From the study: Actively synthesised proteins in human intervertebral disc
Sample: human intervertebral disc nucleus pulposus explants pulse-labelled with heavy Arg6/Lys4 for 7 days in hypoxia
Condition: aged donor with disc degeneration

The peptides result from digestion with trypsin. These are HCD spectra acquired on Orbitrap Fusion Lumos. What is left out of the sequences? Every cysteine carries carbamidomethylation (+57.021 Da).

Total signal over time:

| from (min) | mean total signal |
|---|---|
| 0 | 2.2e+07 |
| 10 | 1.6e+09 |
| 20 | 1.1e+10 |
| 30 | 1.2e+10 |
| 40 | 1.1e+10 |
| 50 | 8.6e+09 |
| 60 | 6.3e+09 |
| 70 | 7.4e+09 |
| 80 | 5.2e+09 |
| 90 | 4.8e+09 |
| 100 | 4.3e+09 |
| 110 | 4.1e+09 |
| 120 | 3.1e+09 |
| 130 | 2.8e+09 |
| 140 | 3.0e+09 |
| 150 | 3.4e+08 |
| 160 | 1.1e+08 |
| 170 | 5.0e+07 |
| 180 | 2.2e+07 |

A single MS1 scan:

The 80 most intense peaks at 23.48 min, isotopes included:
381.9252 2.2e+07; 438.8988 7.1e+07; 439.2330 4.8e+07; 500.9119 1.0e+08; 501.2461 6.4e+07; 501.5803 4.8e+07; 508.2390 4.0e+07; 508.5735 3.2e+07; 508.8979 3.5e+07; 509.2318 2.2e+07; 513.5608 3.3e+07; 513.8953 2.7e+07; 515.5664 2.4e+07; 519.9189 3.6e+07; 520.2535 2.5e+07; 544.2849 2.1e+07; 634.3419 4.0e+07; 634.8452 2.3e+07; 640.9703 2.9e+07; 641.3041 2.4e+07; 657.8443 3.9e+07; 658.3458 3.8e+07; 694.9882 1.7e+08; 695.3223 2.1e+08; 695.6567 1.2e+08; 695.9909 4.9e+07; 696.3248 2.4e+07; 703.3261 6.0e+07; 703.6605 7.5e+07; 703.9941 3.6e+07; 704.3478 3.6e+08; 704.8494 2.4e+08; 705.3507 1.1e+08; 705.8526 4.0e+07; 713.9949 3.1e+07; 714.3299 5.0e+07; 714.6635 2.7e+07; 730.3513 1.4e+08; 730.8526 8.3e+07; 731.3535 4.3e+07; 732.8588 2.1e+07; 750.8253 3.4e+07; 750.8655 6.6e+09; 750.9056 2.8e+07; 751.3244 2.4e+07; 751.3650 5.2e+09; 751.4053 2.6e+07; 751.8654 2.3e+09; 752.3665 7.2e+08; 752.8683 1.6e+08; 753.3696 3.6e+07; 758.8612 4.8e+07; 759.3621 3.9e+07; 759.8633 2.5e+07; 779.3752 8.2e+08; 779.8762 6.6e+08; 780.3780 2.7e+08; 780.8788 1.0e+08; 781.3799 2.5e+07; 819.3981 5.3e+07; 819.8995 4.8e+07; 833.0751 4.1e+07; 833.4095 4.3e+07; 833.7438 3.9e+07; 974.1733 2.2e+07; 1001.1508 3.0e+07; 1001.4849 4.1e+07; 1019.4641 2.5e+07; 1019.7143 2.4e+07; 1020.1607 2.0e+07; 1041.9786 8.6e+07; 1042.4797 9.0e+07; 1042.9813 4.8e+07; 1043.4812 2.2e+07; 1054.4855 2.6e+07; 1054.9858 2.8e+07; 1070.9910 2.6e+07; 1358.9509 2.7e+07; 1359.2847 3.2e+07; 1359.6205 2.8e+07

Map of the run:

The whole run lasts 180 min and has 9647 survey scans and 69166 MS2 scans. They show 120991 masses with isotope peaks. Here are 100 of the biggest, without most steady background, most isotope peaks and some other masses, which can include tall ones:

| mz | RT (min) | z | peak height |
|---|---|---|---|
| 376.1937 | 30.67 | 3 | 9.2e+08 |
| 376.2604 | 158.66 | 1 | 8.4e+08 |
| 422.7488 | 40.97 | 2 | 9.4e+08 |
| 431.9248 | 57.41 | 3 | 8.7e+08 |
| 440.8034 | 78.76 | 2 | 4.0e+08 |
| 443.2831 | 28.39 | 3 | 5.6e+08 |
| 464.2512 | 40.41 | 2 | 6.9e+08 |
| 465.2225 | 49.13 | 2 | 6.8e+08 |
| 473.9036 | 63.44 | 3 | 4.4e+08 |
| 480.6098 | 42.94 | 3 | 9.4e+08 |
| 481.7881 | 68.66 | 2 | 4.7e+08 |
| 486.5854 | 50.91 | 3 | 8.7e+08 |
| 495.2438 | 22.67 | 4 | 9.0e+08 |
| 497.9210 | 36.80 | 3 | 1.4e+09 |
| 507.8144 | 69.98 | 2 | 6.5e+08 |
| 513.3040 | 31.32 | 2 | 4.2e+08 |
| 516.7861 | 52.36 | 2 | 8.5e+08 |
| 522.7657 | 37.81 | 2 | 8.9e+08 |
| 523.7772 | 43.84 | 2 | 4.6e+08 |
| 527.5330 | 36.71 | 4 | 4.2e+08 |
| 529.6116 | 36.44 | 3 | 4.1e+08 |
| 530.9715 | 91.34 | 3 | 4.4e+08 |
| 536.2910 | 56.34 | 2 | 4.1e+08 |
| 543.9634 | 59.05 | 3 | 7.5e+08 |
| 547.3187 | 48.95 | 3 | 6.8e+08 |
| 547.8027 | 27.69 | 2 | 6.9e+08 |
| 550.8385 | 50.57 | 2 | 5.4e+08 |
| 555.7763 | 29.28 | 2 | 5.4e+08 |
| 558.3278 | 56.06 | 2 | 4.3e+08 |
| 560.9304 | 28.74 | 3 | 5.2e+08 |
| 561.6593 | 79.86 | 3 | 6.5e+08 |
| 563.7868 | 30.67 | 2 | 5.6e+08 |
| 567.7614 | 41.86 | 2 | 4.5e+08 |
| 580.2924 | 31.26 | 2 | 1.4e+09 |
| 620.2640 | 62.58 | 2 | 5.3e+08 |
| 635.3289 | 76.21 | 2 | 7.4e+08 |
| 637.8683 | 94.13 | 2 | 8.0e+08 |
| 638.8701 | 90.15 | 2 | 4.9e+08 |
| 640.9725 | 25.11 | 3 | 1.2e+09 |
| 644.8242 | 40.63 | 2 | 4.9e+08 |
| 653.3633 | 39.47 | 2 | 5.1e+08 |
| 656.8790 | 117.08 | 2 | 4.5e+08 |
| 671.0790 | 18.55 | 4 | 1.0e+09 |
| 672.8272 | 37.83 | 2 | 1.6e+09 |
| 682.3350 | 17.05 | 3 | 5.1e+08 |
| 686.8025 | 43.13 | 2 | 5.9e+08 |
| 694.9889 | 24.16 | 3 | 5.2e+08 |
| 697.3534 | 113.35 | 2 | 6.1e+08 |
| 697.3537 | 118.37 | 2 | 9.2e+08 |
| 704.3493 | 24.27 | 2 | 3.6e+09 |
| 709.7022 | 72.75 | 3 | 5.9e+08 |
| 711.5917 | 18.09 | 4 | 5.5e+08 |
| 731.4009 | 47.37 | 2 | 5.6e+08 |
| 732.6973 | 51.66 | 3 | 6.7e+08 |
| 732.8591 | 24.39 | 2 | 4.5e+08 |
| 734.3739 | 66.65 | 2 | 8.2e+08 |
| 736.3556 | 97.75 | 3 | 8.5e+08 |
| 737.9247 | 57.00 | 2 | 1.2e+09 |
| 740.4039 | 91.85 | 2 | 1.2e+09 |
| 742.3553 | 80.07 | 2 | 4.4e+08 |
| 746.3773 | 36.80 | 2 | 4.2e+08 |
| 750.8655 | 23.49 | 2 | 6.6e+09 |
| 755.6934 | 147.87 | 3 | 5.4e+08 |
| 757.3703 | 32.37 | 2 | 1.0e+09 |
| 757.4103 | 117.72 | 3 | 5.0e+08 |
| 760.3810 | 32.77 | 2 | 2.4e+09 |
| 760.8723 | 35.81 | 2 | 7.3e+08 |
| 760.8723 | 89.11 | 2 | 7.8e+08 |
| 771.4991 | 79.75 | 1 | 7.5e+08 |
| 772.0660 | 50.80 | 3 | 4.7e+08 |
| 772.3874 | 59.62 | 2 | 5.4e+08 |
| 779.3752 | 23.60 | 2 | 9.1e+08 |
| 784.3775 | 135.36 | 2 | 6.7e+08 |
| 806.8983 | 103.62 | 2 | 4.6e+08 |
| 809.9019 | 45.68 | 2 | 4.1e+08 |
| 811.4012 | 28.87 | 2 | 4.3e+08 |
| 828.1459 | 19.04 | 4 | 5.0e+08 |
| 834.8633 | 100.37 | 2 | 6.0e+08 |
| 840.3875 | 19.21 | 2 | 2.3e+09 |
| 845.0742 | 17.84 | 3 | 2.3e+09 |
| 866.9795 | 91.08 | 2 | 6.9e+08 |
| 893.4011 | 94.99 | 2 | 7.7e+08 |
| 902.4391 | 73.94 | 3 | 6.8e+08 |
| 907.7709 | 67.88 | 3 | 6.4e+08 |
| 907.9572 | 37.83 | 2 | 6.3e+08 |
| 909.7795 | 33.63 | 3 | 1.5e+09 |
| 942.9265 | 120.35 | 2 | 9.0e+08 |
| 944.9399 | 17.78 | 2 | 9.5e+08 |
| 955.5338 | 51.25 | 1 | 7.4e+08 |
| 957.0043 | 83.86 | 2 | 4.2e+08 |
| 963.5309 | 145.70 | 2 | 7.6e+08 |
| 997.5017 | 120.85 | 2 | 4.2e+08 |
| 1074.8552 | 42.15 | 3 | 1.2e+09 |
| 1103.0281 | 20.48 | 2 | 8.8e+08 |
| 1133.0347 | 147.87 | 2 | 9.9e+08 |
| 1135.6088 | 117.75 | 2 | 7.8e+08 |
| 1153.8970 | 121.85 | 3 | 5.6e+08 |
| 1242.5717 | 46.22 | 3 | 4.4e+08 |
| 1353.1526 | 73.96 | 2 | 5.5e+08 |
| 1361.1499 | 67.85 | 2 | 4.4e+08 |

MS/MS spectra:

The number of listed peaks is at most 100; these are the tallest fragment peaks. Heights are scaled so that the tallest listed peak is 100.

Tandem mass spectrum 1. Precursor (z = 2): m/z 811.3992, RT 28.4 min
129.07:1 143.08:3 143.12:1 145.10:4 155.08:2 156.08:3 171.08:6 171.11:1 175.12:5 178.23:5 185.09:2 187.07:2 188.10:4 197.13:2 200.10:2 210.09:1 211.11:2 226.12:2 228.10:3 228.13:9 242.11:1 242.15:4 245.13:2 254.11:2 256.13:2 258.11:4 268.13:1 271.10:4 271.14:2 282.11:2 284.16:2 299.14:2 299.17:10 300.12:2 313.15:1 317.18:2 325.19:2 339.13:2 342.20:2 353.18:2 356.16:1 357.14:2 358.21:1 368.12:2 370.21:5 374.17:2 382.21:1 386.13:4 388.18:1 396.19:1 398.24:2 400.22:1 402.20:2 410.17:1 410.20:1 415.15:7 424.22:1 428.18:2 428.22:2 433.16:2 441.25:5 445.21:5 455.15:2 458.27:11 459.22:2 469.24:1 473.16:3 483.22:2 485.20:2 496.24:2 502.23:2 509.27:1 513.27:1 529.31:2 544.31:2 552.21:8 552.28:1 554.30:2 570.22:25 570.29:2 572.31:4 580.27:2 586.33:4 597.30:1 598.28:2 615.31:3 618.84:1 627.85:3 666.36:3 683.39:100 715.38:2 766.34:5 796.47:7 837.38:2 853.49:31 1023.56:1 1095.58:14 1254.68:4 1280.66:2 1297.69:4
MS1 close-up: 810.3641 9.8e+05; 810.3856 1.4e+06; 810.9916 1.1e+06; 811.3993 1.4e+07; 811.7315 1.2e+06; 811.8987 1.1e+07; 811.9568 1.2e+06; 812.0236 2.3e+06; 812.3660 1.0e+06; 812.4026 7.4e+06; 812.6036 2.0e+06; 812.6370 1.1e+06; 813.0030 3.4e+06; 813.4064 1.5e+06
Annotation: {"156.08": "y1 +H", "271.10": "y2 +N[Deamidated]", "386.13": "y3 +D", "473.16": "y4 +S", "570.22": "y5 +P", "766.34": "y7 +PV", "837.38": "y8 +A", "228.13": "b2 +VQ", "299.17": "b3 +A", "370.21": "b4 +A", "368.12": "y3-H2O", "455.15": "y4-H2O", "552.21": "y5-H2O", "211.11": "b2-NH3", "353.18": "b4-NH3", "509.27": "b6-NH3"}
Putative peptide: VQAAVGTSAAPVPSDN[Deamidated]H
Match probability: 0.98
Protein: Apolipoprotein E (APOE, P02649)

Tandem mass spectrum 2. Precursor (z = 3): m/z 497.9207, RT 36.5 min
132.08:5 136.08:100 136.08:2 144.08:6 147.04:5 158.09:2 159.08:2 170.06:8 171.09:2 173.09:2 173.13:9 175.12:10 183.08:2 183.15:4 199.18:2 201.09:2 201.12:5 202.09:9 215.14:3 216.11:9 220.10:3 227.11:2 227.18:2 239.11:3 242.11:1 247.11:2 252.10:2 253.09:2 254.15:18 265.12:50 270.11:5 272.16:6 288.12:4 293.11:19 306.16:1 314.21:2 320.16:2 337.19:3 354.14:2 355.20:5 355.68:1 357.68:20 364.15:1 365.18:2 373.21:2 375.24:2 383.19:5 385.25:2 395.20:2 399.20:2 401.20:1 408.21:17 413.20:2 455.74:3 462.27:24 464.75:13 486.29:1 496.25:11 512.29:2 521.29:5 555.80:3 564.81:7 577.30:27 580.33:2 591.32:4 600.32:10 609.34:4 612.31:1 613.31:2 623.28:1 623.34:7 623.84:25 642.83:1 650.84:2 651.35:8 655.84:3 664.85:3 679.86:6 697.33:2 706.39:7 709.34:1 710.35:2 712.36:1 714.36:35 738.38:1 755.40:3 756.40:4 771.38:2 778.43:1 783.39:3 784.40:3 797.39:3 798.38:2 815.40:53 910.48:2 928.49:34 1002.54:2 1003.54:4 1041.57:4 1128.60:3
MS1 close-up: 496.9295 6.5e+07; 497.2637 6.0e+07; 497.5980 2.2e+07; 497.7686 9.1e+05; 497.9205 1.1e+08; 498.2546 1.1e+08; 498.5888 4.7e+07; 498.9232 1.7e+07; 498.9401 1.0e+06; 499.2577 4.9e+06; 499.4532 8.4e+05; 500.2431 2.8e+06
Annotation: {"175.12": "y1 +R", "375.24": "y3 +SI", "462.27": "y4 +S", "577.30": "y5 +D", "714.36": "y6 +H", "357.68": "y6²⁺", "815.40": "y7 +T", "408.21": "y7²⁺", "928.49": "y8 +L", "464.75": "y8²⁺", "1041.57": "y9 +I", "521.29": "y9²⁺", "1128.60": "y10 +S", "564.81": "y10²⁺", "600.32": "y11²⁺ +A", "664.85": "y12²⁺ +E", "293.11": "b2 +YE", "364.15": "b3 +A", "158.09": "y1-NH3", "697.33": "y6-NH3", "797.39": "y7-H2O", "399.20": "y7-H2O²⁺", "910.48": "y8-H2O", "455.74": "y8-H2O²⁺", "512.29": "y9-H2O²⁺", "555.80": "y10-H2O²⁺", "591.32": "y11-H2O²⁺", "655.84": "y12-H2O²⁺", "265.12": "a2", "159.08": "int AS", "173.09": "int EA-CO", "173.13": "int SI-CO", "183.08": "int EA-H2O", "199.18": "int IL-CO", "201.09": "int EA", "201.12": "int SI", "215.14": "int LT", "227.18": "int IL", "239.11": "int TH", "253.09": "int HD", "254.15": "int ASI-H2O", "270.11": "int EAS-H2O", "272.16": "int ASI", "288.12": "int EAS", "314.21": "int SIL", "354.14": "int THD", "385.25": "int ASIL", "401.20": "int EASI", "136.08": "imm(Y)"}
Putative peptide: YEASILTHDSSIR
Match probability: 0.99
Protein: Fibrinogen gamma chain (FGG, P02679)

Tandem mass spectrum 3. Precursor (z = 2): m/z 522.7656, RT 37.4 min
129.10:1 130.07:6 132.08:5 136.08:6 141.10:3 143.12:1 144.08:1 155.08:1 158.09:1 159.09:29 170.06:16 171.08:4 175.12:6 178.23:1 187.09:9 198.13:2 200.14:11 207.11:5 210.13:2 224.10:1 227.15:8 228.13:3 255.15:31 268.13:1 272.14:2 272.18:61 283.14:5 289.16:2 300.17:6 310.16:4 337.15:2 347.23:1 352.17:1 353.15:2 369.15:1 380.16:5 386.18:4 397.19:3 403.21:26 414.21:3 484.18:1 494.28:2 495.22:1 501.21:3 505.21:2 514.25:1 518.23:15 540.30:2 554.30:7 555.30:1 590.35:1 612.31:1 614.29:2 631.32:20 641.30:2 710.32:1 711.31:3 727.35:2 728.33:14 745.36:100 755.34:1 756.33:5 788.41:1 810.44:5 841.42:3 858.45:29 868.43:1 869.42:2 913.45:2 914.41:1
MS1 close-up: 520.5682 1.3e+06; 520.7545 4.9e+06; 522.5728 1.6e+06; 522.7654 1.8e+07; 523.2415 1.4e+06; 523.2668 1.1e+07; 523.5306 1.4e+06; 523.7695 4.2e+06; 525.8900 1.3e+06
Annotation: {"175.12": "y1 +R", "289.16": "y2 +N", "403.21": "y3 +N", "518.23": "y4 +D", "631.32": "y5 +L", "745.36": "y6 +N", "858.45": "y7 +I", "300.17": "b2 +WI", "414.21": "b3 +N", "158.09": "y1-NH3", "272.14": "y2-NH3", "386.18": "y3-NH3", "501.21": "y4-NH3", "614.29": "y5-NH3", "727.35": "y6-H2O", "728.33": "y6-NH3", "841.42": "y7-NH3", "397.19": "b3-NH3", "272.18": "a2", "514.25": "precursor-NH3²⁺", "228.13": "int IN", "159.09": "imm(W)"}
Putative peptide: WINLDNNR
Match probability: 0.99
Protein: Prolargin (PRELP, P51888)

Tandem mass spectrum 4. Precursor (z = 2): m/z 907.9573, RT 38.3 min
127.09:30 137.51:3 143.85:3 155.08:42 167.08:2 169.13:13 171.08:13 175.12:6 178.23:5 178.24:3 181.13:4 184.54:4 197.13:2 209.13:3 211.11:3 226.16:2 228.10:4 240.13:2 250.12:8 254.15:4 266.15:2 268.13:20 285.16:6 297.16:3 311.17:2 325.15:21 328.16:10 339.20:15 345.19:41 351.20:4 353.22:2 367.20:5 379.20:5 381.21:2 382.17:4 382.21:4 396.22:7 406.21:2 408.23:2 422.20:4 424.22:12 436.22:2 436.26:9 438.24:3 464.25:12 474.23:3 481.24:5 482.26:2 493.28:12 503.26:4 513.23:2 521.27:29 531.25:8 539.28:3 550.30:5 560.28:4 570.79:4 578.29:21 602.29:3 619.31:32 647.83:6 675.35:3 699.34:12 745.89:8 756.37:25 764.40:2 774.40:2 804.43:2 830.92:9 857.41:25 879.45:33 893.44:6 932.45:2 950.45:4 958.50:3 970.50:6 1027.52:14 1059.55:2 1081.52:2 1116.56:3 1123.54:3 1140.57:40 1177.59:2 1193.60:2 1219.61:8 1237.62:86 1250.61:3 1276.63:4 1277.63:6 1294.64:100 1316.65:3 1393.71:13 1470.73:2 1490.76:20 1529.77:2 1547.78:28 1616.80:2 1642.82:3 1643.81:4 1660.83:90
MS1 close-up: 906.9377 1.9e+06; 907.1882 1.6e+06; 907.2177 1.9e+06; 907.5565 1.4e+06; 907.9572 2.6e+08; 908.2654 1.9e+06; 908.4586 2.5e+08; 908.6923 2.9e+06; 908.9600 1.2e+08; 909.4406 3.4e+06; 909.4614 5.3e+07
Annotation: {"175.12": "y1 +R", "345.19": "y3 +P[Oxidation]G", "474.23": "y4 +E", "531.25": "y5 +G", "602.29": "y6 +A", "699.34": "y7 +P", "756.37": "y8 +G", "857.41": "y9 +T", "970.50": "y10 +L", "1027.52": "y11 +G", "1140.57": "y12 +P[Oxidation]", "570.79": "y12²⁺", "1237.62": "y13 +P", "619.31": "y13²⁺", "1294.64": "y14 +G", "647.83": "y14²⁺", "1393.71": "y15 +V", "1490.76": "y16 +P", "745.89": "y16²⁺", "1547.78": "y17 +G", "774.40": "y17²⁺", "1660.83": "y18 +P[Oxidation]", "830.92": "y18²⁺", "879.45": "y19²⁺ +P", "155.08": "b2 +GP", "268.13": "b3 +P[Oxidation]", "325.15": "b4 +G", "422.20": "b5 +P", "521.27": "b6 +V", "578.29": "b7 +G", "675.35": "b8 +P", "958.50": "b11 +P[Oxidation]GL", "1059.55": "b12 +T", "1116.56": "b13 +G", "1470.73": "b17", "328.16": "y3-NH3", "1123.54": "y12-NH3", "1219.61": "y13-H2O", "1276.63": "y14-H2O", "1277.63": "y14-NH3", "1529.77": "y17-H2O", "1642.82": "y18-H2O", "1643.81": "y18-NH3", "250.12": "b3-H2O", "503.26": "b6-H2O", "560.28": "b7-H2O", "127.09": "a2", "240.13": "a3", "297.16": "a4", "493.28": "a6", "550.30": "a7", "169.13": "int PV-CO", "171.08": "int P[Oxidation]G", "197.13": "int PV", "211.11": "int PP[Oxidation]", "254.15": "int GPV", "311.17": "int GPVG", "351.20": "int PVGP", "367.20": "int P[Oxidation]GPV", "381.21": "int PP[Oxidation]GL", "424.22": "int P[Oxidation]GPVG", "464.25": "int PP[Oxidation]GPV", "482.26": "int PP[Oxidation]GLT", "539.28": "int PP[Oxidation]GLTG"}
Putative peptide: GPP[Oxidation]GPVGPP[Oxidation]GLTGPAGEP[Oxidation]GR
Match probability: 0.75
Protein: Collagen alpha-1(II) chain (COL2A1, P02458), if the peptide is right

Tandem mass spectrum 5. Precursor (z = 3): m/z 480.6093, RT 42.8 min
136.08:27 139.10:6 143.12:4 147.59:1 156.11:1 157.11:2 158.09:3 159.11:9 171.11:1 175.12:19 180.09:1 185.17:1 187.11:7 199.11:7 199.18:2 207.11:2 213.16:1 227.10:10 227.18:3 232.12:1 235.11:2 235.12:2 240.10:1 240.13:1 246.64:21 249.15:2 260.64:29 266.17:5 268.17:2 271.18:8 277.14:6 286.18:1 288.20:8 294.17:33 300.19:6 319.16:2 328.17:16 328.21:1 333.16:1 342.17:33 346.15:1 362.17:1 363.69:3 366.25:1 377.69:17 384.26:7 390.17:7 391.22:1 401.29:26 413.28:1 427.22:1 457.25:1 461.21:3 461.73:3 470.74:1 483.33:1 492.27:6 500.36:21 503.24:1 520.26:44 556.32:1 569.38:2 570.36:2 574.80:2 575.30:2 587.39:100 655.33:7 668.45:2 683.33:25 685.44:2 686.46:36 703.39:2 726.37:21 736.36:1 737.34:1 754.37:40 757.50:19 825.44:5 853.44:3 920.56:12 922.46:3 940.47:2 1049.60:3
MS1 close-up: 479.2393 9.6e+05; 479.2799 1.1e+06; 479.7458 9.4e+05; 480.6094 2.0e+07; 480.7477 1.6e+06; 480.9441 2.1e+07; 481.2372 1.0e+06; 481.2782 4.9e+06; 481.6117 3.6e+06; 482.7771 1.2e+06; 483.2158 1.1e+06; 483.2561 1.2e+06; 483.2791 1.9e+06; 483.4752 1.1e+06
Annotation: {"175.12": "y1 +R", "288.20": "y2 +L", "401.29": "y3 +L", "500.36": "y4 +V", "587.39": "y5 +S", "686.46": "y6 +V", "757.50": "y7 +A", "920.56": "y8 +Y", "1049.60": "y9 +E", "294.17": "b2 +RH", "147.59": "b2²⁺", "391.22": "b3 +P", "520.26": "b4 +E", "260.64": "b4²⁺", "683.33": "b5 +Y", "342.17": "b5²⁺", "754.37": "b6 +A", "377.69": "b6²⁺", "853.44": "b7 +V", "427.22": "b7²⁺", "940.47": "b8 +S", "470.74": "b8²⁺", "157.11": "y1-H2O", "158.09": "y1-NH3", "271.18": "y2-NH3", "384.26": "y3-NH3", "483.33": "y4-NH3", "569.38": "y5-H2O", "570.36": "y5-NH3", "668.45": "y6-H2O", "277.14": "b2-NH3", "187.11": "b3-H2O²⁺", "503.24": "b4-NH3", "333.16": "b5-H2O²⁺", "736.36": "b6-H2O", "737.34": "b6-NH3", "922.46": "b8-H2O", "461.73": "b8-H2O²⁺", "266.17": "a2", "492.27": "a4", "655.33": "a5", "726.37": "a6", "825.44": "a7", "143.12": "int AV-CO", "171.11": "int AV", "185.17": "int VL-CO", "199.11": "int PE-CO", "199.18": "int LL-CO", "207.11": "int YA-CO", "213.16": "int VL", "227.10": "int PE", "227.18": "int LL", "235.11": "int YA", "235.12": "int HP", "268.17": "int VSV-H2O", "286.18": "int VSV", "300.19": "int SVL", "390.17": "int PEY", "413.28": "int SVLL", "461.21": "int PEYA", "136.08": "imm(Y)"}
Putative peptide: RHPEYAVSVLLR
Match probability: 0.99
Protein: Albumin (ALB, P02769, Bos taurus), a common contaminant

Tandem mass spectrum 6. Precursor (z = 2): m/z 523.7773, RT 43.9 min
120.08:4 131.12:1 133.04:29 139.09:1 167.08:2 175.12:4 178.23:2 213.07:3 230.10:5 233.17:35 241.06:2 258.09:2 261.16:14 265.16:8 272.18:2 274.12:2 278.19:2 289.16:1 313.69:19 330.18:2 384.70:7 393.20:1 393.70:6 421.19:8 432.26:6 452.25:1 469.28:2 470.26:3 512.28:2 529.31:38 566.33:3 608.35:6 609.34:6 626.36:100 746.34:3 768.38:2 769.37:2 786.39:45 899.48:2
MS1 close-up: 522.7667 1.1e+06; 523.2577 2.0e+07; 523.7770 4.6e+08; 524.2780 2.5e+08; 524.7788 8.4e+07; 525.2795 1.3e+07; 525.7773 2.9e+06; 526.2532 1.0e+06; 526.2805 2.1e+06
Annotation: {"175.12": "y1 +R", "432.26": "y4 +GSL", "529.31": "y5 +P", "265.16": "y5²⁺", "626.36": "y6 +P", "313.69": "y6²⁺", "786.39": "y7 +C", "393.70": "y7²⁺", "899.48": "y8 +L", "261.16": "b2 +FL", "421.19": "b3 +C", "512.28": "y5-NH3", "608.35": "y6-H2O", "609.34": "y6-NH3", "768.38": "y7-H2O", "769.37": "y7-NH3", "384.70": "y7-H2O²⁺", "233.17": "a2", "393.20": "a3", "230.10": "int CP-CO", "258.09": "int CP", "274.12": "int LC", "452.25": "int PPGSL", "120.08": "imm(F)", "133.04": "imm(C(cam))"}
Putative peptide: FLCPPGSLR
Match probability: 0.99
Protein: Cartilage intermediate layer protein 1 (CILP, O75339)

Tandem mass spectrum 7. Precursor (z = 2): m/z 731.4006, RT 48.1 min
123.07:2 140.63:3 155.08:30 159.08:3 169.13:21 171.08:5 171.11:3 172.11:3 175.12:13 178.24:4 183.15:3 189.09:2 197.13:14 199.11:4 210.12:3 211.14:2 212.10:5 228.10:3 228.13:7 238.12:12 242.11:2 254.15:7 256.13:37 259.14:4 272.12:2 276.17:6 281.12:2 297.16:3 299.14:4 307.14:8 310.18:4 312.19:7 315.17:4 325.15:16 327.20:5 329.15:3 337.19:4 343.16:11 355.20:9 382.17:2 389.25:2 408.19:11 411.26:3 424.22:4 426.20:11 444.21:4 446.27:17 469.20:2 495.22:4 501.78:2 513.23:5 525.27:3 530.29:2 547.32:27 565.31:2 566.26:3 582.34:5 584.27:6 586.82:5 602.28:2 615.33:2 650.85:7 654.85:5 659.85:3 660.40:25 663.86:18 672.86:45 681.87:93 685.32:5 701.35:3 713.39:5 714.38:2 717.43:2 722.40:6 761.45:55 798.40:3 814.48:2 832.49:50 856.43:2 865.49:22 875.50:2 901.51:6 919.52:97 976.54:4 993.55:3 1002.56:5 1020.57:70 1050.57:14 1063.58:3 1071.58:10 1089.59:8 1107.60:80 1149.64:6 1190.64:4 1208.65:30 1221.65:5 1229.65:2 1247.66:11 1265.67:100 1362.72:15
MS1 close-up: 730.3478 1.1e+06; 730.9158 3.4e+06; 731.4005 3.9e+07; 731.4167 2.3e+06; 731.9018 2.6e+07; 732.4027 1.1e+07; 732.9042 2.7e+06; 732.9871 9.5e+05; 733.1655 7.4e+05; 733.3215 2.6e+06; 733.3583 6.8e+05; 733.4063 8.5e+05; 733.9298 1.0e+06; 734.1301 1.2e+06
Annotation: {"175.12": "y1 +R", "276.17": "y2 +T", "389.25": "y3 +L", "446.27": "y4 +G", "547.32": "y5 +T", "660.40": "y6 +L", "761.45": "y7 +T", "832.49": "y8 +A", "919.52": "y9 +S", "1020.57": "y10 +T", "1107.60": "y11 +S", "1208.65": "y12 +T", "1265.67": "y13 +G", "1362.72": "y14 +P", "681.87": "y14²⁺", "197.13": "b2 +VP", "254.15": "b3 +G", "355.20": "b4 +T", "701.35": "b8", "259.14": "y2-NH3", "530.29": "y5-NH3", "814.48": "y8-H2O", "901.51": "y9-H2O", "1002.56": "y10-H2O", "501.78": "y10-H2O²⁺", "1089.59": "y11-H2O", "1190.64": "y12-H2O", "1247.66": "y13-H2O", "672.86": "y14-H2O²⁺", "337.19": "b4-H2O", "424.22": "b5-H2O", "525.27": "b6-H2O", "169.13": "a2", "327.20": "a4", "722.40": "precursor-H2O²⁺", "155.08": "int PG", "159.08": "int GT", "171.08": "int TS-H2O", "171.11": "int GL", "189.09": "int TS", "238.12": "int PGT-H2O", "256.13": "int PGT", "343.16": "int PGTS", "444.21": "int PGTST"}
Putative peptide: VPGTSTSATLTGLTR
Match probability: 0.99
Protein: Fibronectin (FN1, P02751)

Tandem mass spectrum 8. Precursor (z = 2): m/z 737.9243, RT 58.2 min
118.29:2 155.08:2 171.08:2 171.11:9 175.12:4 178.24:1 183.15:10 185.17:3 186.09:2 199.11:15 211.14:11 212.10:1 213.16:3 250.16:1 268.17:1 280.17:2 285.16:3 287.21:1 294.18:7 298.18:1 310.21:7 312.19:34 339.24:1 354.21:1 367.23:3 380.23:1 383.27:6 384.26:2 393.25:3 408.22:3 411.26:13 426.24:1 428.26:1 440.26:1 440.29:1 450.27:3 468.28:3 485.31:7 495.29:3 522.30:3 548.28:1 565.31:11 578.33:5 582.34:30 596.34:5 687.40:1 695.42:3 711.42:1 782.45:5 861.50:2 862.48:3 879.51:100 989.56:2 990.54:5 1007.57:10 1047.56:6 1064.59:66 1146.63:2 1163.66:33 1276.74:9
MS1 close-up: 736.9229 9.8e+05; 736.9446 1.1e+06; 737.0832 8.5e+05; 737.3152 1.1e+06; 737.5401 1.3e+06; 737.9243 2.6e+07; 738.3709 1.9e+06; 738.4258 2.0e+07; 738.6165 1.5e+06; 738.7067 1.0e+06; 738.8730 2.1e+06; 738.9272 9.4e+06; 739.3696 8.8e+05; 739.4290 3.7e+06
Annotation: {"175.12": "y1 +R", "428.26": "y4 +GPV", "582.34": "y6 +PG", "695.42": "y7 +I", "782.45": "y8 +S", "879.51": "y9 +P", "440.26": "y9²⁺", "1007.57": "y10 +Q", "1064.59": "y11 +G", "1163.66": "y12 +V", "1276.74": "y13 +I", "687.40": "y14²⁺ +P", "199.11": "b2 +TP", "312.19": "b3 +I", "411.26": "b4 +V", "468.28": "b5 +G", "596.34": "b6 +Q", "354.21": "y3-NH3", "565.31": "y6-NH3", "861.50": "y9-H2O", "862.48": "y9-NH3", "989.56": "y10-H2O", "990.54": "y10-NH3", "1047.56": "y11-NH3", "1146.63": "y12-NH3", "294.18": "b3-H2O", "393.25": "b4-H2O", "450.27": "b5-H2O", "578.33": "b6-H2O", "171.11": "a2", "383.27": "a4", "440.29": "a5", "155.08": "int PG", "183.15": "int PI-CO", "185.17": "int IV-CO", "186.09": "int GQ", "211.14": "int PI", "212.10": "int PGG", "213.16": "int IV", "268.17": "int IPG", "280.17": "int PSI-H2O", "285.16": "int VGQ", "298.18": "int PSI", "310.21": "int PIV", "367.23": "int PIVG", "408.22": "int PGGPV", "426.24": "int QPSI", "495.29": "int PIVGQ"}
Putative peptide: TPIVGQPSIPGGPVR
Match probability: 0.99
Protein: Alpha-2-HS-glycoprotein (AHSG, P12763, Bos taurus), a common contaminant

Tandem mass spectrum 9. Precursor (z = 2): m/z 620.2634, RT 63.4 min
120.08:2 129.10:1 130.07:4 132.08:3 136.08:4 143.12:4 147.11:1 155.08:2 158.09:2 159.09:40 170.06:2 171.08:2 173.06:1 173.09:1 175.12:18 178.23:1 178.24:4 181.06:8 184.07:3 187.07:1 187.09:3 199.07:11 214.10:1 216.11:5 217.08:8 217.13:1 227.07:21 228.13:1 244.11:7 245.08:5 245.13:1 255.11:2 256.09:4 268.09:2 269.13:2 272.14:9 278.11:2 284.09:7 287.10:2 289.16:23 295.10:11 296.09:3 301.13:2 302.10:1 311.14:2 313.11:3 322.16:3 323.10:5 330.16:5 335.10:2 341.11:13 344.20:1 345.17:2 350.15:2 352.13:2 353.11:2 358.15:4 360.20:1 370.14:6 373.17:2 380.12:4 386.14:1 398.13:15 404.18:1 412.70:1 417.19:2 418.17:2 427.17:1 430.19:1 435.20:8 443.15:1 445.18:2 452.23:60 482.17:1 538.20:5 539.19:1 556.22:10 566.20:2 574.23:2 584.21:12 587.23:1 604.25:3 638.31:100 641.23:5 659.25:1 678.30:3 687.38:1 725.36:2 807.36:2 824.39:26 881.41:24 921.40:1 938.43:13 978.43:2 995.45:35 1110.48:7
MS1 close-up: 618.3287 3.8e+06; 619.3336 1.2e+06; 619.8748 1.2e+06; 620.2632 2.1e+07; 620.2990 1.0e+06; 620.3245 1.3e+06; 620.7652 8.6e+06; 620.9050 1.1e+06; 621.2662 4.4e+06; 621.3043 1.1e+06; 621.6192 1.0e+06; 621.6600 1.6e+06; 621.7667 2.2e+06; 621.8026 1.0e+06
Annotation: {"175.12": "y1 +R", "289.16": "y2 +N", "452.23": "y3 +Y", "638.31": "y4 +W", "824.39": "y5 +W", "412.70": "y5²⁺", "881.41": "y6 +G", "938.43": "y7 +G", "995.45": "y8 +G", "1110.48": "y9 +D", "245.08": "b2 +ED", "302.10": "b3 +G", "158.09": "y1-NH3", "272.14": "y2-NH3", "435.20": "y3-NH3", "807.36": "y5-NH3", "404.18": "y5-NH3²⁺", "921.40": "y7-NH3", "978.43": "y8-NH3", "227.07": "b2-H2O", "284.09": "b3-H2O", "341.11": "b4-H2O", "398.13": "b5-H2O", "584.21": "b6-H2O", "217.08": "a2", "173.06": "int DG", "216.11": "int GW-CO", "244.11": "int GW", "278.11": "int YN", "287.10": "int DGGG", "301.13": "int GGW", "322.16": "int WY-CO", "345.17": "int WW-CO", "350.15": "int WY", "358.15": "int GGGW", "373.17": "int WW", "430.19": "int GWW", "136.08": "imm(Y)", "159.09": "imm(W)"}
Putative peptide: EDGGGWWYNR
Match probability: 0.99
Protein: Fibrinogen beta chain (FGB, P02675)

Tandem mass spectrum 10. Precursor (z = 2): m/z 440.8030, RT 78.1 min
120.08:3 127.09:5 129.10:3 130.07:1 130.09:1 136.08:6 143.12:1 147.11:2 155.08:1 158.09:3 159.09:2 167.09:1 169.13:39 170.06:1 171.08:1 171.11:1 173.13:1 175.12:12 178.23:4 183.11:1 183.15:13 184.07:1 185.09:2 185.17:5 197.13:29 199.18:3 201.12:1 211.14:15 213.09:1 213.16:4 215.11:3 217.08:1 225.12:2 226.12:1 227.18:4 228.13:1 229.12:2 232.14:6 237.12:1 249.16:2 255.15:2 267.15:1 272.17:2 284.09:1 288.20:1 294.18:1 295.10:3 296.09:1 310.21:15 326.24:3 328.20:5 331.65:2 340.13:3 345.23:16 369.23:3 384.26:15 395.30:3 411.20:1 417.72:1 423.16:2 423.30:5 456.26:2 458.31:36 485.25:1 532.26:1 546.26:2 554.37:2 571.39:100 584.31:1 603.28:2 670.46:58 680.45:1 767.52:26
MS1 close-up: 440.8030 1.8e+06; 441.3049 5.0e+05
Annotation: {"175.12": "y1 +R", "232.14": "y2 +G", "345.23": "y3 +L", "458.31": "y4 +L", "571.39": "y5 +L", "670.46": "y6 +V", "767.52": "y7 +P", "384.26": "y7²⁺", "211.14": "b2 +LP", "310.21": "b3 +V", "423.30": "b4 +L", "158.09": "y1-NH3", "215.11": "y2-NH3", "328.20": "y3-NH3", "554.37": "y5-NH3", "183.15": "a2", "395.30": "a4", "143.12": "int LG-CO", "169.13": "int PV-CO", "171.11": "int LG", "185.17": "int VL-CO", "197.13": "int PV", "199.18": "int LL-CO", "213.16": "int VL", "227.18": "int LL", "326.24": "int VLL"}
Putative peptide: LPVLLLGR
Match probability: 0.99
Protein: Serine protease HTRA1 (HTRA1, Q92743)

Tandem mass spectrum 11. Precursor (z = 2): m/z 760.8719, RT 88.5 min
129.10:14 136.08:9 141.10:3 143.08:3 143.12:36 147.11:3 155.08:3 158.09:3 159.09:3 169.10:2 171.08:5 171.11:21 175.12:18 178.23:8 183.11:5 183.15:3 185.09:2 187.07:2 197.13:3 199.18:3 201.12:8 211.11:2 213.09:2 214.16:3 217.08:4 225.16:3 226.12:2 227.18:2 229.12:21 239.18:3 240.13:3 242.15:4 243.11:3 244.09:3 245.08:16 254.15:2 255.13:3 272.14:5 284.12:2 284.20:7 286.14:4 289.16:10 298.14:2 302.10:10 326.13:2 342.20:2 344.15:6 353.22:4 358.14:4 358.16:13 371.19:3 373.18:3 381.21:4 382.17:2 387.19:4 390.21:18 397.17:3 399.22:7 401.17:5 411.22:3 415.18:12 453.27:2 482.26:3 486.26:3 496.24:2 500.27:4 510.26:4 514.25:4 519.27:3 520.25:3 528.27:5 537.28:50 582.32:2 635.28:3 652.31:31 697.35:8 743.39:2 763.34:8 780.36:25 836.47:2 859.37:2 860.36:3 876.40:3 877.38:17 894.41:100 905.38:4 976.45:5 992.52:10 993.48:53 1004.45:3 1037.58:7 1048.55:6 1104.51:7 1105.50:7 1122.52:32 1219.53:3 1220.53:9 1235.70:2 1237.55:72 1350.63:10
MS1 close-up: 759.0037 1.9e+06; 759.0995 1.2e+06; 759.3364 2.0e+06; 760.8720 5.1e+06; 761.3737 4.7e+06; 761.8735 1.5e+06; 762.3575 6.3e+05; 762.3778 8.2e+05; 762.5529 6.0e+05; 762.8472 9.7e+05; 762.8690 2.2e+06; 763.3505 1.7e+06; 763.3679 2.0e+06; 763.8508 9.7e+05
Annotation: {"175.12": "y1 +R", "289.16": "y2 +N", "390.21": "y3 +T", "537.28": "y4 +F", "652.31": "y5 +D", "780.36": "y6 +Q", "894.41": "y7 +N", "993.48": "y8 +V", "1122.52": "y9 +E", "1237.55": "y10 +D", "1350.63": "y11 +I", "171.11": "b2 +GL", "284.20": "b3 +I", "399.22": "b4 +D", "528.27": "b5 +E", "158.09": "y1-NH3", "272.14": "y2-NH3", "373.18": "y3-NH3", "519.27": "y4-H2O", "520.25": "y4-NH3", "635.28": "y5-NH3", "763.34": "y6-NH3", "382.17": "y6-NH3²⁺", "876.40": "y7-H2O", "877.38": "y7-NH3", "976.45": "y8-NH3", "1104.51": "y9-H2O", "1105.50": "y9-NH3", "1219.53": "y10-H2O", "1220.53": "y10-NH3", "381.21": "b4-H2O", "510.26": "b5-H2O", "143.12": "a2", "500.27": "a5", "199.18": "int LI-CO", "201.12": "int ID-CO", "217.08": "int DE-CO", "227.18": "int LI", "229.12": "int ID", "243.11": "int NQ", "244.09": "int QD", "245.08": "int DE", "326.13": "int DEV-H2O", "342.20": "int LID", "344.15": "int DEV", "358.14": "int NQD", "358.16": "int IDE"}
Putative peptide: GLIDEVNQDFTNR
Match probability: 0.99
Protein: Fibrinogen alpha chain (FGA, P02671)

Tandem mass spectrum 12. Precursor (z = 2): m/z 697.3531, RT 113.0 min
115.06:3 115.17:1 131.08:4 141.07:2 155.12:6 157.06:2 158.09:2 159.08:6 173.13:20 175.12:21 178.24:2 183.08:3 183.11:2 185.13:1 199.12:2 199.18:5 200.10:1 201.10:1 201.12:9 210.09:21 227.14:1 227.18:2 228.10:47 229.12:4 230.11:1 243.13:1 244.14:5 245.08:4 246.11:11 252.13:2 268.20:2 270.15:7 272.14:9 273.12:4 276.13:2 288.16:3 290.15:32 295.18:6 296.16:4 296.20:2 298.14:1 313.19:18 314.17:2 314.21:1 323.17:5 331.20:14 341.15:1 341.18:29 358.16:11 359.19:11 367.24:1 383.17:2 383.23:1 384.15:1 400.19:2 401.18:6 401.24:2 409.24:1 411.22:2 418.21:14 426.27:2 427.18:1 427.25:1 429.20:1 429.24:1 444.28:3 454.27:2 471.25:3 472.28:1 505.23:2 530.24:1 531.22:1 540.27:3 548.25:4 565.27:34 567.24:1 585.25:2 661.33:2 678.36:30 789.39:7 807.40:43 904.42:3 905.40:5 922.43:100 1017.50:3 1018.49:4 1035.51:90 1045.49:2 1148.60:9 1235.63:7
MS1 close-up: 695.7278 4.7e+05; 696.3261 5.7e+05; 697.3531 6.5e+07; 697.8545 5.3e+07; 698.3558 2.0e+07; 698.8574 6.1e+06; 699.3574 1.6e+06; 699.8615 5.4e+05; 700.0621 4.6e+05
Annotation: {"175.12": "y1 +R", "290.15": "y2 +D", "418.21": "y3 +Q", "565.27": "y4 +F", "678.36": "y5 +L", "807.40": "y6 +E", "922.43": "y7 +D", "1035.51": "y8 +I", "1148.60": "y9 +I", "1235.63": "y10 +S", "159.08": "b2 +AS", "246.11": "b3 +S", "359.19": "b4 +I", "472.28": "b5 +I", "158.09": "y1-NH3", "272.14": "y2-H2O", "273.12": "y2-NH3", "400.19": "y3-H2O", "401.18": "y3-NH3", "548.25": "y4-NH3", "661.33": "y5-NH3", "789.39": "y6-H2O", "904.42": "y7-H2O", "905.40": "y7-NH3", "1017.50": "y8-H2O", "1018.49": "y8-NH3", "141.07": "b2-H2O", "228.10": "b3-H2O", "341.18": "b4-H2O", "454.27": "b5-H2O", "131.08": "a2", "331.20": "a4", "444.28": "a5", "173.13": "int SI-CO", "183.11": "int SI-H2O", "199.18": "int II-CO", "201.12": "int SI", "227.18": "int II", "229.12": "int ID", "243.13": "int EL", "245.08": "int DE", "270.15": "int SSI-H2O", "276.13": "int FQ", "288.16": "int SSI", "296.20": "int SII-H2O", "314.21": "int SII", "358.16": "int IDE", "401.24": "int SSII", "429.24": "int SIID", "471.25": "int IIDE", "505.23": "int DELF"}
Putative peptide: ASSIIDELFQDR
Match probability: 0.99
Protein: Clusterin (CLU, P10909)

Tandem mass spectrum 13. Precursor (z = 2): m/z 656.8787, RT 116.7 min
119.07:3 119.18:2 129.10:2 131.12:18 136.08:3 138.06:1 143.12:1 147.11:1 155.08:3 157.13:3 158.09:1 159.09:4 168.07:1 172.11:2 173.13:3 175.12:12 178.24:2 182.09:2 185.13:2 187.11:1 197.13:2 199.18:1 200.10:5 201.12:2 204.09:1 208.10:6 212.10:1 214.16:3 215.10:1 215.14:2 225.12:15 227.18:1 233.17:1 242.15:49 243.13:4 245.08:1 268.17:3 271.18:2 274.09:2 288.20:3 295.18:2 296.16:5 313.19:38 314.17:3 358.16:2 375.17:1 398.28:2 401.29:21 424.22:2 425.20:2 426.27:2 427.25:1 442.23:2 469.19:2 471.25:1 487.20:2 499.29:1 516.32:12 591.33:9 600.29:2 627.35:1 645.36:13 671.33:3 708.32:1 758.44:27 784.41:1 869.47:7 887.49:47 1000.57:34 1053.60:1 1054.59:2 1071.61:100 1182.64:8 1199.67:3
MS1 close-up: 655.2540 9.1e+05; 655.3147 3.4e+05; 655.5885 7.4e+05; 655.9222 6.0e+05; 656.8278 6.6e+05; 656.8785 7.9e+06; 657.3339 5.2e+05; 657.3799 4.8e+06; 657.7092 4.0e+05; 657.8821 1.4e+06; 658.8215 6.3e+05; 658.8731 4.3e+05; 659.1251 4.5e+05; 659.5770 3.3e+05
Annotation: {"175.12": "y1 +R", "288.20": "y2 +L", "401.29": "y3 +L", "516.32": "y4 +D", "645.36": "y5 +E", "758.44": "y6 +L", "887.49": "y7 +E", "1000.57": "y8 +I", "1071.61": "y9 +A", "1199.67": "y10 +Q", "242.15": "b2 +IQ", "313.19": "b3 +A", "426.27": "b4 +I", "158.09": "y1-NH3", "271.18": "y2-NH3", "499.29": "y4-NH3", "627.35": "y5-H2O", "869.47": "y7-H2O", "1053.60": "y9-H2O", "1182.64": "y10-NH3", "591.33": "y10-H2O²⁺", "225.12": "b2-NH3", "295.18": "b3-H2O", "296.16": "b3-NH3", "214.16": "a2", "398.28": "a4", "157.13": "int AI-CO", "172.11": "int QA-CO", "185.13": "int AI", "199.18": "int LL-CO", "200.10": "int QA", "215.14": "int IE-CO", "227.18": "int LL", "243.13": "int IE", "245.08": "int ED", "314.17": "int AIE", "358.16": "int LED", "427.25": "int AIEL", "442.23": "int QAIE", "471.25": "int LEDL", "487.20": "int ELED"}
Putative peptide: IQAIELEDLLR
Match probability: 0.99
Protein: Biglycan (BGN, P21810)

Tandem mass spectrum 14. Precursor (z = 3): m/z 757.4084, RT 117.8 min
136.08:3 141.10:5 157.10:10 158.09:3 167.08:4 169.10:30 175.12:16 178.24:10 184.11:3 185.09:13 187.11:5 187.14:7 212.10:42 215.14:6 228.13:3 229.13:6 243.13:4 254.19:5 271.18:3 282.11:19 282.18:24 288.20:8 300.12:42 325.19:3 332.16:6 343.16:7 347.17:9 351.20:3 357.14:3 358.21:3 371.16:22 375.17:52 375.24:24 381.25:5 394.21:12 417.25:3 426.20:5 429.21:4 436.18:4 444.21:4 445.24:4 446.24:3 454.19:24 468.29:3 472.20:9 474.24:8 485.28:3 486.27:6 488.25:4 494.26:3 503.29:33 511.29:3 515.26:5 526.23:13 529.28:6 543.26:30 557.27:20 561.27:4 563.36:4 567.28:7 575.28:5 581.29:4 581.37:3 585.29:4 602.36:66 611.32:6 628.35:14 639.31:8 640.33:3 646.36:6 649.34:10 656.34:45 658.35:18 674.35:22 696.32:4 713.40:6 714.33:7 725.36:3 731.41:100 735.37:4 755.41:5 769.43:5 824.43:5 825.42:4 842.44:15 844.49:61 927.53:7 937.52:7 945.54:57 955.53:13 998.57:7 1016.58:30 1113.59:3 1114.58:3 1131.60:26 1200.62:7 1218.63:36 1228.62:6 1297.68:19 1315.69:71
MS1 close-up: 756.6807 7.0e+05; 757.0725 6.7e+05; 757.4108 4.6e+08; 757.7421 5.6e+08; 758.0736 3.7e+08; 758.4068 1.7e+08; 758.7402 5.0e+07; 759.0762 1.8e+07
Annotation: {"175.12": "y1 +R", "288.20": "y2 +L", "375.24": "y3 +S", "503.29": "y4 +Q", "602.36": "y5 +V", "731.41": "y6 +E", "844.49": "y7 +L", "945.54": "y8 +T", "1016.58": "y9 +A", "1131.60": "y10 +D", "1218.63": "y11 +S", "1315.69": "y12 +P", "658.35": "y12²⁺", "187.11": "b2 +VS", "511.29": "b5 +LPN", "674.35": "b6 +Y", "842.44": "b8 +PA", "955.53": "b9 +I", "158.09": "y1-NH3", "271.18": "y2-NH3", "358.21": "y3-NH3", "485.28": "y4-H2O", "486.27": "y4-NH3", "713.40": "y6-H2O", "927.53": "y8-H2O", "998.57": "y9-H2O", "1113.59": "y10-H2O", "1114.58": "y10-NH3", "1200.62": "y11-H2O", "1297.68": "y12-H2O", "649.34": "y12-H2O²⁺", "169.10": "b2-H2O", "282.18": "b3-H2O", "494.26": "b5-NH3", "656.34": "b6-H2O", "824.43": "b8-H2O", "937.52": "b9-H2O", "646.36": "a6", "157.10": "int PS-CO", "167.08": "int PS-H2O", "184.11": "int PN-CO", "185.09": "int PS", "187.14": "int TL-CO", "212.10": "int PN", "215.14": "int TL", "228.13": "int VQ", "243.13": "int LE", "282.11": "int PSD-H2O", "300.12": "int PSD", "325.19": "int LPN", "332.16": "int YPA", "371.16": "int PSDA", "375.17": "int PNY", "444.21": "int EVQS", "445.24": "int YPAI", "472.20": "int PSDAT", "488.25": "int LPNY", "543.26": "int PNYPA", "581.29": "int PAIPSD", "585.29": "int PSDATL", "136.08": "imm(Y)"}
Putative peptide: VSLPNYPAIPSDATLEVQSLR
Match probability: 0.99
Protein: Aggrecan core protein (ACAN, P16112)

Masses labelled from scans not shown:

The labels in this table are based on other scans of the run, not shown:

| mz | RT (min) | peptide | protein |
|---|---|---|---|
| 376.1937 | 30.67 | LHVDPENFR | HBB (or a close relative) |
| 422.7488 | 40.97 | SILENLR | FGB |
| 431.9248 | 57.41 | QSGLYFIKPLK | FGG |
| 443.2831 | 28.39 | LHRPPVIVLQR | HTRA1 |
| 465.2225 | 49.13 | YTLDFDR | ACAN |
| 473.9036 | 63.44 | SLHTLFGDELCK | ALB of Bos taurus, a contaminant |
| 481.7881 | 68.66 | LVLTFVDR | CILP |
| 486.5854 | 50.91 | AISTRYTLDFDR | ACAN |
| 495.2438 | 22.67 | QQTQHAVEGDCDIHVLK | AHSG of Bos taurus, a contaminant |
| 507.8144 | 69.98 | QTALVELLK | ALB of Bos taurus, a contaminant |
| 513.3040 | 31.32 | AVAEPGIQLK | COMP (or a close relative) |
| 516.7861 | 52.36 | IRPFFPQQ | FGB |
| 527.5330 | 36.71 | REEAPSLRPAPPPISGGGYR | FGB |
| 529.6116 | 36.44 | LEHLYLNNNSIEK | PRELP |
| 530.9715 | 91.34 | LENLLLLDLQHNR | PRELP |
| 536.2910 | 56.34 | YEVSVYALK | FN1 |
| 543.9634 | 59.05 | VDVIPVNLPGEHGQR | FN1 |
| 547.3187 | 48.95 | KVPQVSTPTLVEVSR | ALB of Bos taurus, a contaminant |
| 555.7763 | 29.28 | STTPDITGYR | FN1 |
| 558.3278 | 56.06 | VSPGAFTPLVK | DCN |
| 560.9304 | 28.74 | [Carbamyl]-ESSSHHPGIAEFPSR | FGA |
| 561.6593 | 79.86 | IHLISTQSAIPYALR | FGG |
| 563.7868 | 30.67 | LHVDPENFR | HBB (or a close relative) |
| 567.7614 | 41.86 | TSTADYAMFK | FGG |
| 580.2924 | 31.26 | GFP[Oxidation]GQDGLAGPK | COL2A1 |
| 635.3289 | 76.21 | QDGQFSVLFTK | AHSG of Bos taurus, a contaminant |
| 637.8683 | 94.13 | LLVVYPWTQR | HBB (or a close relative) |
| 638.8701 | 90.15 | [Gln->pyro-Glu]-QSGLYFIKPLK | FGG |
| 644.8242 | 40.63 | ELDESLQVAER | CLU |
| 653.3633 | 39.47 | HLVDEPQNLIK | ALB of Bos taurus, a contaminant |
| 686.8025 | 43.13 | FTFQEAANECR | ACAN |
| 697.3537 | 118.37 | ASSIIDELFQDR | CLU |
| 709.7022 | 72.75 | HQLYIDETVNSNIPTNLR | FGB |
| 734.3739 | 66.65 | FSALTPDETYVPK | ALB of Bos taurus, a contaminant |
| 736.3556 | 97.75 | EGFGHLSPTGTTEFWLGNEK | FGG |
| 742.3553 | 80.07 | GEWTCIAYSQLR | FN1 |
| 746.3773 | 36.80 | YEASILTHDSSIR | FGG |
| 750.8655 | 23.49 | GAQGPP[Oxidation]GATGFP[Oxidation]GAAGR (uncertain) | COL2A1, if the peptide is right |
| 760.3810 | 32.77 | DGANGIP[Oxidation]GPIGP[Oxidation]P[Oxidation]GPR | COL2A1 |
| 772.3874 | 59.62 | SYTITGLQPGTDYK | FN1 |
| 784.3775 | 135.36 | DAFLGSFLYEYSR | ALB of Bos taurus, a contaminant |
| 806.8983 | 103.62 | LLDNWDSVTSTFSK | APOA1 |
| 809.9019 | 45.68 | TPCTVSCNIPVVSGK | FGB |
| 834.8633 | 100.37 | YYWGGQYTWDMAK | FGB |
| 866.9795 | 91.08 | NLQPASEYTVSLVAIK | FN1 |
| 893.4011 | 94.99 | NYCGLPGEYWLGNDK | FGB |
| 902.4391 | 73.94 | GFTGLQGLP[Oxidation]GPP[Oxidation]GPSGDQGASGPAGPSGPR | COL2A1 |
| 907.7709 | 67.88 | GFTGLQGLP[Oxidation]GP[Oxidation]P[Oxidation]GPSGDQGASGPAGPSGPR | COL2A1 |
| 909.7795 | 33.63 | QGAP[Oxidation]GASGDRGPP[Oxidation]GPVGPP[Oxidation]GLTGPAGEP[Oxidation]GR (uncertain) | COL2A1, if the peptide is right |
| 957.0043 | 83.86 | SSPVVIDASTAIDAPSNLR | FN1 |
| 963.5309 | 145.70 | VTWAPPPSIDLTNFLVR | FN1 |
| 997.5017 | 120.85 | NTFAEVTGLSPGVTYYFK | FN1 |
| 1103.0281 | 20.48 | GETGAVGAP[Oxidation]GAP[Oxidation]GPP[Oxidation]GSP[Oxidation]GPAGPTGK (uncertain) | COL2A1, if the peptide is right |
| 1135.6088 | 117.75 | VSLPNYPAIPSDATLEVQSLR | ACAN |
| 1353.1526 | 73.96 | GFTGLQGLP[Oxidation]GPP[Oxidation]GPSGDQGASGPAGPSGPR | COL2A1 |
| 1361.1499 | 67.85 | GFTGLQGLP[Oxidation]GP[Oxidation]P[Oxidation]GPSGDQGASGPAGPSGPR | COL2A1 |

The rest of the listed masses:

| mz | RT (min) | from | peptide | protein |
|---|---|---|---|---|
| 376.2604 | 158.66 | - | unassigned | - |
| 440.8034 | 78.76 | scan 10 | LPVLLLGR | HTRA1 |
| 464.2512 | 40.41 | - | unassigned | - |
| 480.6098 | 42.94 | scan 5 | RHPEYAVSVLLR | ALB of Bos taurus, a contaminant |
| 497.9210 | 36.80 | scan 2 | YEASILTHDSSIR | FGG |
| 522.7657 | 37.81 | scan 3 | WINLDNNR | PRELP |
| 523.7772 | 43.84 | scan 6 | FLCPPGSLR | CILP |
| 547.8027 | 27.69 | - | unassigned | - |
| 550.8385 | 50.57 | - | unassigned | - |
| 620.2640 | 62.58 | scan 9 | EDGGGWWYNR | FGB |
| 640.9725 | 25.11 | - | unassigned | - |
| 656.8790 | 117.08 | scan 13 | IQAIELEDLLR | BGN |
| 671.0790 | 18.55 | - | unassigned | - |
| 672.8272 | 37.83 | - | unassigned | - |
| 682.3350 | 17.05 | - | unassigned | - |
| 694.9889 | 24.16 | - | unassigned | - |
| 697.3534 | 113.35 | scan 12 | ASSIIDELFQDR | CLU |
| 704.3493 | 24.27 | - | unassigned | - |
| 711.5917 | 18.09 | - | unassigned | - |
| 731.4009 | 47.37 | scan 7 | VPGTSTSATLTGLTR | FN1 |
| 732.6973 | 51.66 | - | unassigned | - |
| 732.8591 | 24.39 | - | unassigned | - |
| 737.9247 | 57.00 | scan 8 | TPIVGQPSIPGGPVR | AHSG of Bos taurus, a contaminant |
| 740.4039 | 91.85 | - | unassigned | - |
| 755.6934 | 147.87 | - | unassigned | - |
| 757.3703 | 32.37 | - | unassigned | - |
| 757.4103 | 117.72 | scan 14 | VSLPNYPAIPSDATLEVQSLR | ACAN |
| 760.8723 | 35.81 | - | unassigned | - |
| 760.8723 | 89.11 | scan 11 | GLIDEVNQDFTNR | FGA |
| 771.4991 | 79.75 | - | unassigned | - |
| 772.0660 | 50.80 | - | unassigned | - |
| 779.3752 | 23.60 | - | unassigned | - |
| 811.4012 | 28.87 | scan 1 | VQAAVGTSAAPVPSDN[Deamidated]H | APOE |
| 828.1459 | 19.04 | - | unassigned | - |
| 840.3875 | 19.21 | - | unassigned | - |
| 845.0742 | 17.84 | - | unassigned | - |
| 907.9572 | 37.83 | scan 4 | GPP[Oxidation]GPVGPP[Oxidation]GLTGPAGEP[Oxidation]GR (uncertain) | COL2A1, if the peptide is right |
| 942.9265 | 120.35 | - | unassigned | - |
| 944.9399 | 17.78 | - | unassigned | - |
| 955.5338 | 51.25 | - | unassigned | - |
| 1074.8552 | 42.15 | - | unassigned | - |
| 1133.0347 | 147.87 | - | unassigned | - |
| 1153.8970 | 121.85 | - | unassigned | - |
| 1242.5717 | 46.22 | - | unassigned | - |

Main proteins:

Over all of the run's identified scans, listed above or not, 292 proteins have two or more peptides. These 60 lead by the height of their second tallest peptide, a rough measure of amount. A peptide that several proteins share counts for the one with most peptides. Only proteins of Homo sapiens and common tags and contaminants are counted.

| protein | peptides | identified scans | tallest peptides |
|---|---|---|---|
| Collagen alpha-1(II) chain (COL2A1, P02458) | 58 | 156 | 6.6e+09 2.4e+09 1.5e+09 |
| Albumin (ALB, P02769, Bos taurus), a common contaminant | 55 | 315 | 1.1e+09 9.4e+08 8.2e+08 |
| Alpha-2-HS-glycoprotein (AHSG, P12763, Bos taurus), a common contaminant | 26 | 115 | 1.2e+09 9.0e+08 7.4e+08 |
| Fibrinogen gamma chain (FGG, P02679) | 72 | 362 | 1.4e+09 8.7e+08 8.5e+08 |
| Fibrinogen beta chain (FGB, P02675) | 61 | 318 | 9.4e+08 8.5e+08 7.7e+08 |
| Hemoglobin subunit beta (HBB, P68871) | 30 | 126 | 9.2e+08 8.0e+08 3.4e+08 |
| Aggrecan core protein (ACAN, P16112) | 60 | 234 | 8.7e+08 7.8e+08 6.8e+08 |
| Clusterin (CLU, P10909) | 60 | 213 | 9.2e+08 7.7e+08 4.9e+08 |
| Fibronectin (FN1, P02751) | 218 | 798 | 1.0e+09 7.6e+08 7.5e+08 |
| Fibrinogen alpha chain (FGA, P02671) | 53 | 281 | 7.8e+08 5.2e+08 3.7e+08 |
| Cartilage intermediate layer protein 1 (CILP, O75339) | 79 | 241 | 4.7e+08 4.6e+08 3.5e+08 |
| Prolargin (PRELP, P51888) | 55 | 239 | 8.9e+08 4.4e+08 4.1e+08 |
| Serine protease HTRA1 (HTRA1, Q92743) | 28 | 85 | 5.6e+08 4.0e+08 2.2e+08 |
| Cartilage oligomeric matrix protein (COMP, P49747) | 65 | 293 | 4.2e+08 3.7e+08 3.4e+08 |
| Hemoglobin subunit alpha (HBA1, P69905) | 20 | 85 | 3.9e+08 3.4e+08 2.9e+08 |
| Biglycan (BGN, P21810) | 30 | 126 | 4.5e+08 3.1e+08 1.4e+08 |
| Proteoglycan 4 (PRG4, Q92954) | 54 | 183 | 3.0e+08 2.9e+08 1.4e+08 |
| Collagen alpha-2(I) chain (COL1A2, P08123) | 24 | 39 | 3.2e+08 2.9e+08 2.2e+08 |
| Collagen alpha-1(I) chain (COL1A1, P02452) | 25 | 61 | 3.4e+08 2.7e+08 1.6e+08 |
| Alpha-1-antiproteinase (SERPINA1, P34955, Bos taurus), a common contaminant | 25 | 56 | 3.0e+08 2.6e+08 2.5e+08 |
| Apolipoprotein A-I (APOA1, P02647) | 24 | 99 | 4.6e+08 2.5e+08 2.2e+08 |
| Vitronectin (VTN, P04004) | 26 | 94 | 3.3e+08 2.1e+08 1.2e+08 |
| Serum amyloid P-component (APCS, P02743) | 7 | 19 | 2.0e+08 1.6e+08 9.0e+07 |
| Decorin (DCN, P07585) | 30 | 85 | 4.3e+08 1.2e+08 1.2e+08 |
| Inter-alpha-trypsin inhibitor heavy chain H2 (ITIH2, P19823) | 25 | 74 | 1.8e+08 1.2e+08 1.0e+08 |
| Transthyretin (TTR, P02766) | 26 | 74 | 2.1e+08 1.1e+08 5.3e+07 |
| Immunoglobulin gamma-1 heavy chain (P0DOX5) (or a close relative) | 15 | 41 | 1.6e+08 1.1e+08 5.9e+07 |
| Fibromodulin (FMOD, Q06828) | 23 | 70 | 2.9e+08 1.0e+08 8.4e+07 |
| Metalloproteinase inhibitor 3 (TIMP3, P35625) | 8 | 26 | 1.7e+08 1.0e+08 7.8e+07 |
| Hemoglobin fetal subunit beta (P02081, Bos taurus), a common contaminant | 10 | 36 | 9.9e+07 9.9e+07 4.8e+07 |
| Mimecan (OGN, P20774) | 14 | 42 | 1.0e+08 9.2e+07 8.1e+07 |
| Trypsin (P00761, Sus scrofa), a common contaminant | 6 | 17 | 1.1e+08 8.9e+07 1.1e+07 |
| Collagen alpha-1(III) chain (COL3A1, P02461) | 21 | 30 | 9.6e+07 8.1e+07 7.5e+07 |
| Cartilage intermediate layer protein 2 (CILP2, Q8IUL8) | 57 | 117 | 9.1e+07 8.0e+07 7.2e+07 |
| Hyaluronan and proteoglycan link protein 1 (HAPLN1, P10915) | 20 | 48 | 9.6e+07 7.8e+07 7.7e+07 |
| Versican core protein (VCAN, P13611) | 13 | 31 | 8.2e+07 7.6e+07 4.7e+07 |
| Serotransferrin (TF, Q29443, Bos taurus), a common contaminant | 32 | 74 | 1.5e+08 7.2e+07 7.0e+07 |
| Lumican (LUM, P51884) | 12 | 38 | 6.9e+07 5.9e+07 4.7e+07 |
| Collagen alpha-3(VI) chain (COL6A3, P12111) | 74 | 141 | 7.0e+07 5.7e+07 4.9e+07 |
| Apolipoprotein A-IV (APOA4, P06727) | 20 | 34 | 5.6e+07 5.5e+07 4.8e+07 |
| Collagen alpha-1(VI) chain (COL6A1, P12109) | 23 | 64 | 7.8e+07 5.3e+07 4.2e+07 |
| Albumin (ALB, P02768) | 22 | 52 | 6.0e+07 5.3e+07 3.6e+07 |
| Collagen alpha-2(VI) chain (COL6A2, P12110) | 16 | 34 | 6.4e+07 5.2e+07 4.0e+07 |
| Apolipoprotein E (APOE, P02649) | 11 | 21 | 4.3e+08 4.9e+07 3.3e+07 |
| Complement C3 (C3, P01024) | 35 | 54 | 8.0e+07 4.7e+07 2.7e+07 |
| Chondroadherin (CHAD, O15335) | 18 | 53 | 1.1e+08 4.2e+07 3.7e+07 |
| Target of Nesh-SH3 (ABI3BP, Q7Z7G0) | 23 | 46 | 9.0e+07 4.1e+07 3.2e+07 |
| Keratin, type II cytoskeletal 1 (KRT1, P04264), a common contaminant | 16 | 29 | 4.9e+07 3.9e+07 3.0e+07 |
| Collagen alpha-1(XI) chain (COL11A1, P12107) | 8 | 10 | 7.7e+07 3.6e+07 1.7e+07 |
| Collagen alpha-2(XI) chain (COL11A2, P13942) | 10 | 16 | 6.3e+07 3.5e+07 1.3e+07 |
| Glia-derived nexin (SERPINE2, P07093) | 14 | 26 | 5.3e+07 3.4e+07 2.5e+07 |
| Alpha-2-macroglobulin (A2M, P01023) | 37 | 77 | 3.7e+07 3.3e+07 2.7e+07 |
| Lactadherin (MFGE8, Q08431) | 15 | 33 | 8.7e+07 3.3e+07 2.2e+07 |
| Alpha-1-antitrypsin (SERPINA1, P01009) | 14 | 23 | 4.1e+07 3.1e+07 2.0e+07 |
| Immunoglobulin heavy constant gamma 2 (IGHG2, P01859) | 6 | 25 | 4.0e+07 3.0e+07 2.9e+07 |
| Plasminogen (PLG, P00747) | 32 | 52 | 3.3e+07 2.9e+07 2.5e+07 |
| Collagen alpha-2(V) chain (COL5A2, P05997) | 5 | 6 | 1.0e+08 2.9e+07 1.8e+07 |
| Melanoma-derived growth regulatory protein (MIA, Q16674) | 4 | 8 | 3.5e+07 2.6e+07 4.3e+06 |
| Ferritin light chain (FTL, P02792) | 5 | 8 | 2.7e+07 2.4e+07 5.6e+06 |
| Complement component C9 (C9, P02748) | 10 | 14 | 2.9e+07 2.3e+07 1.8e+07 |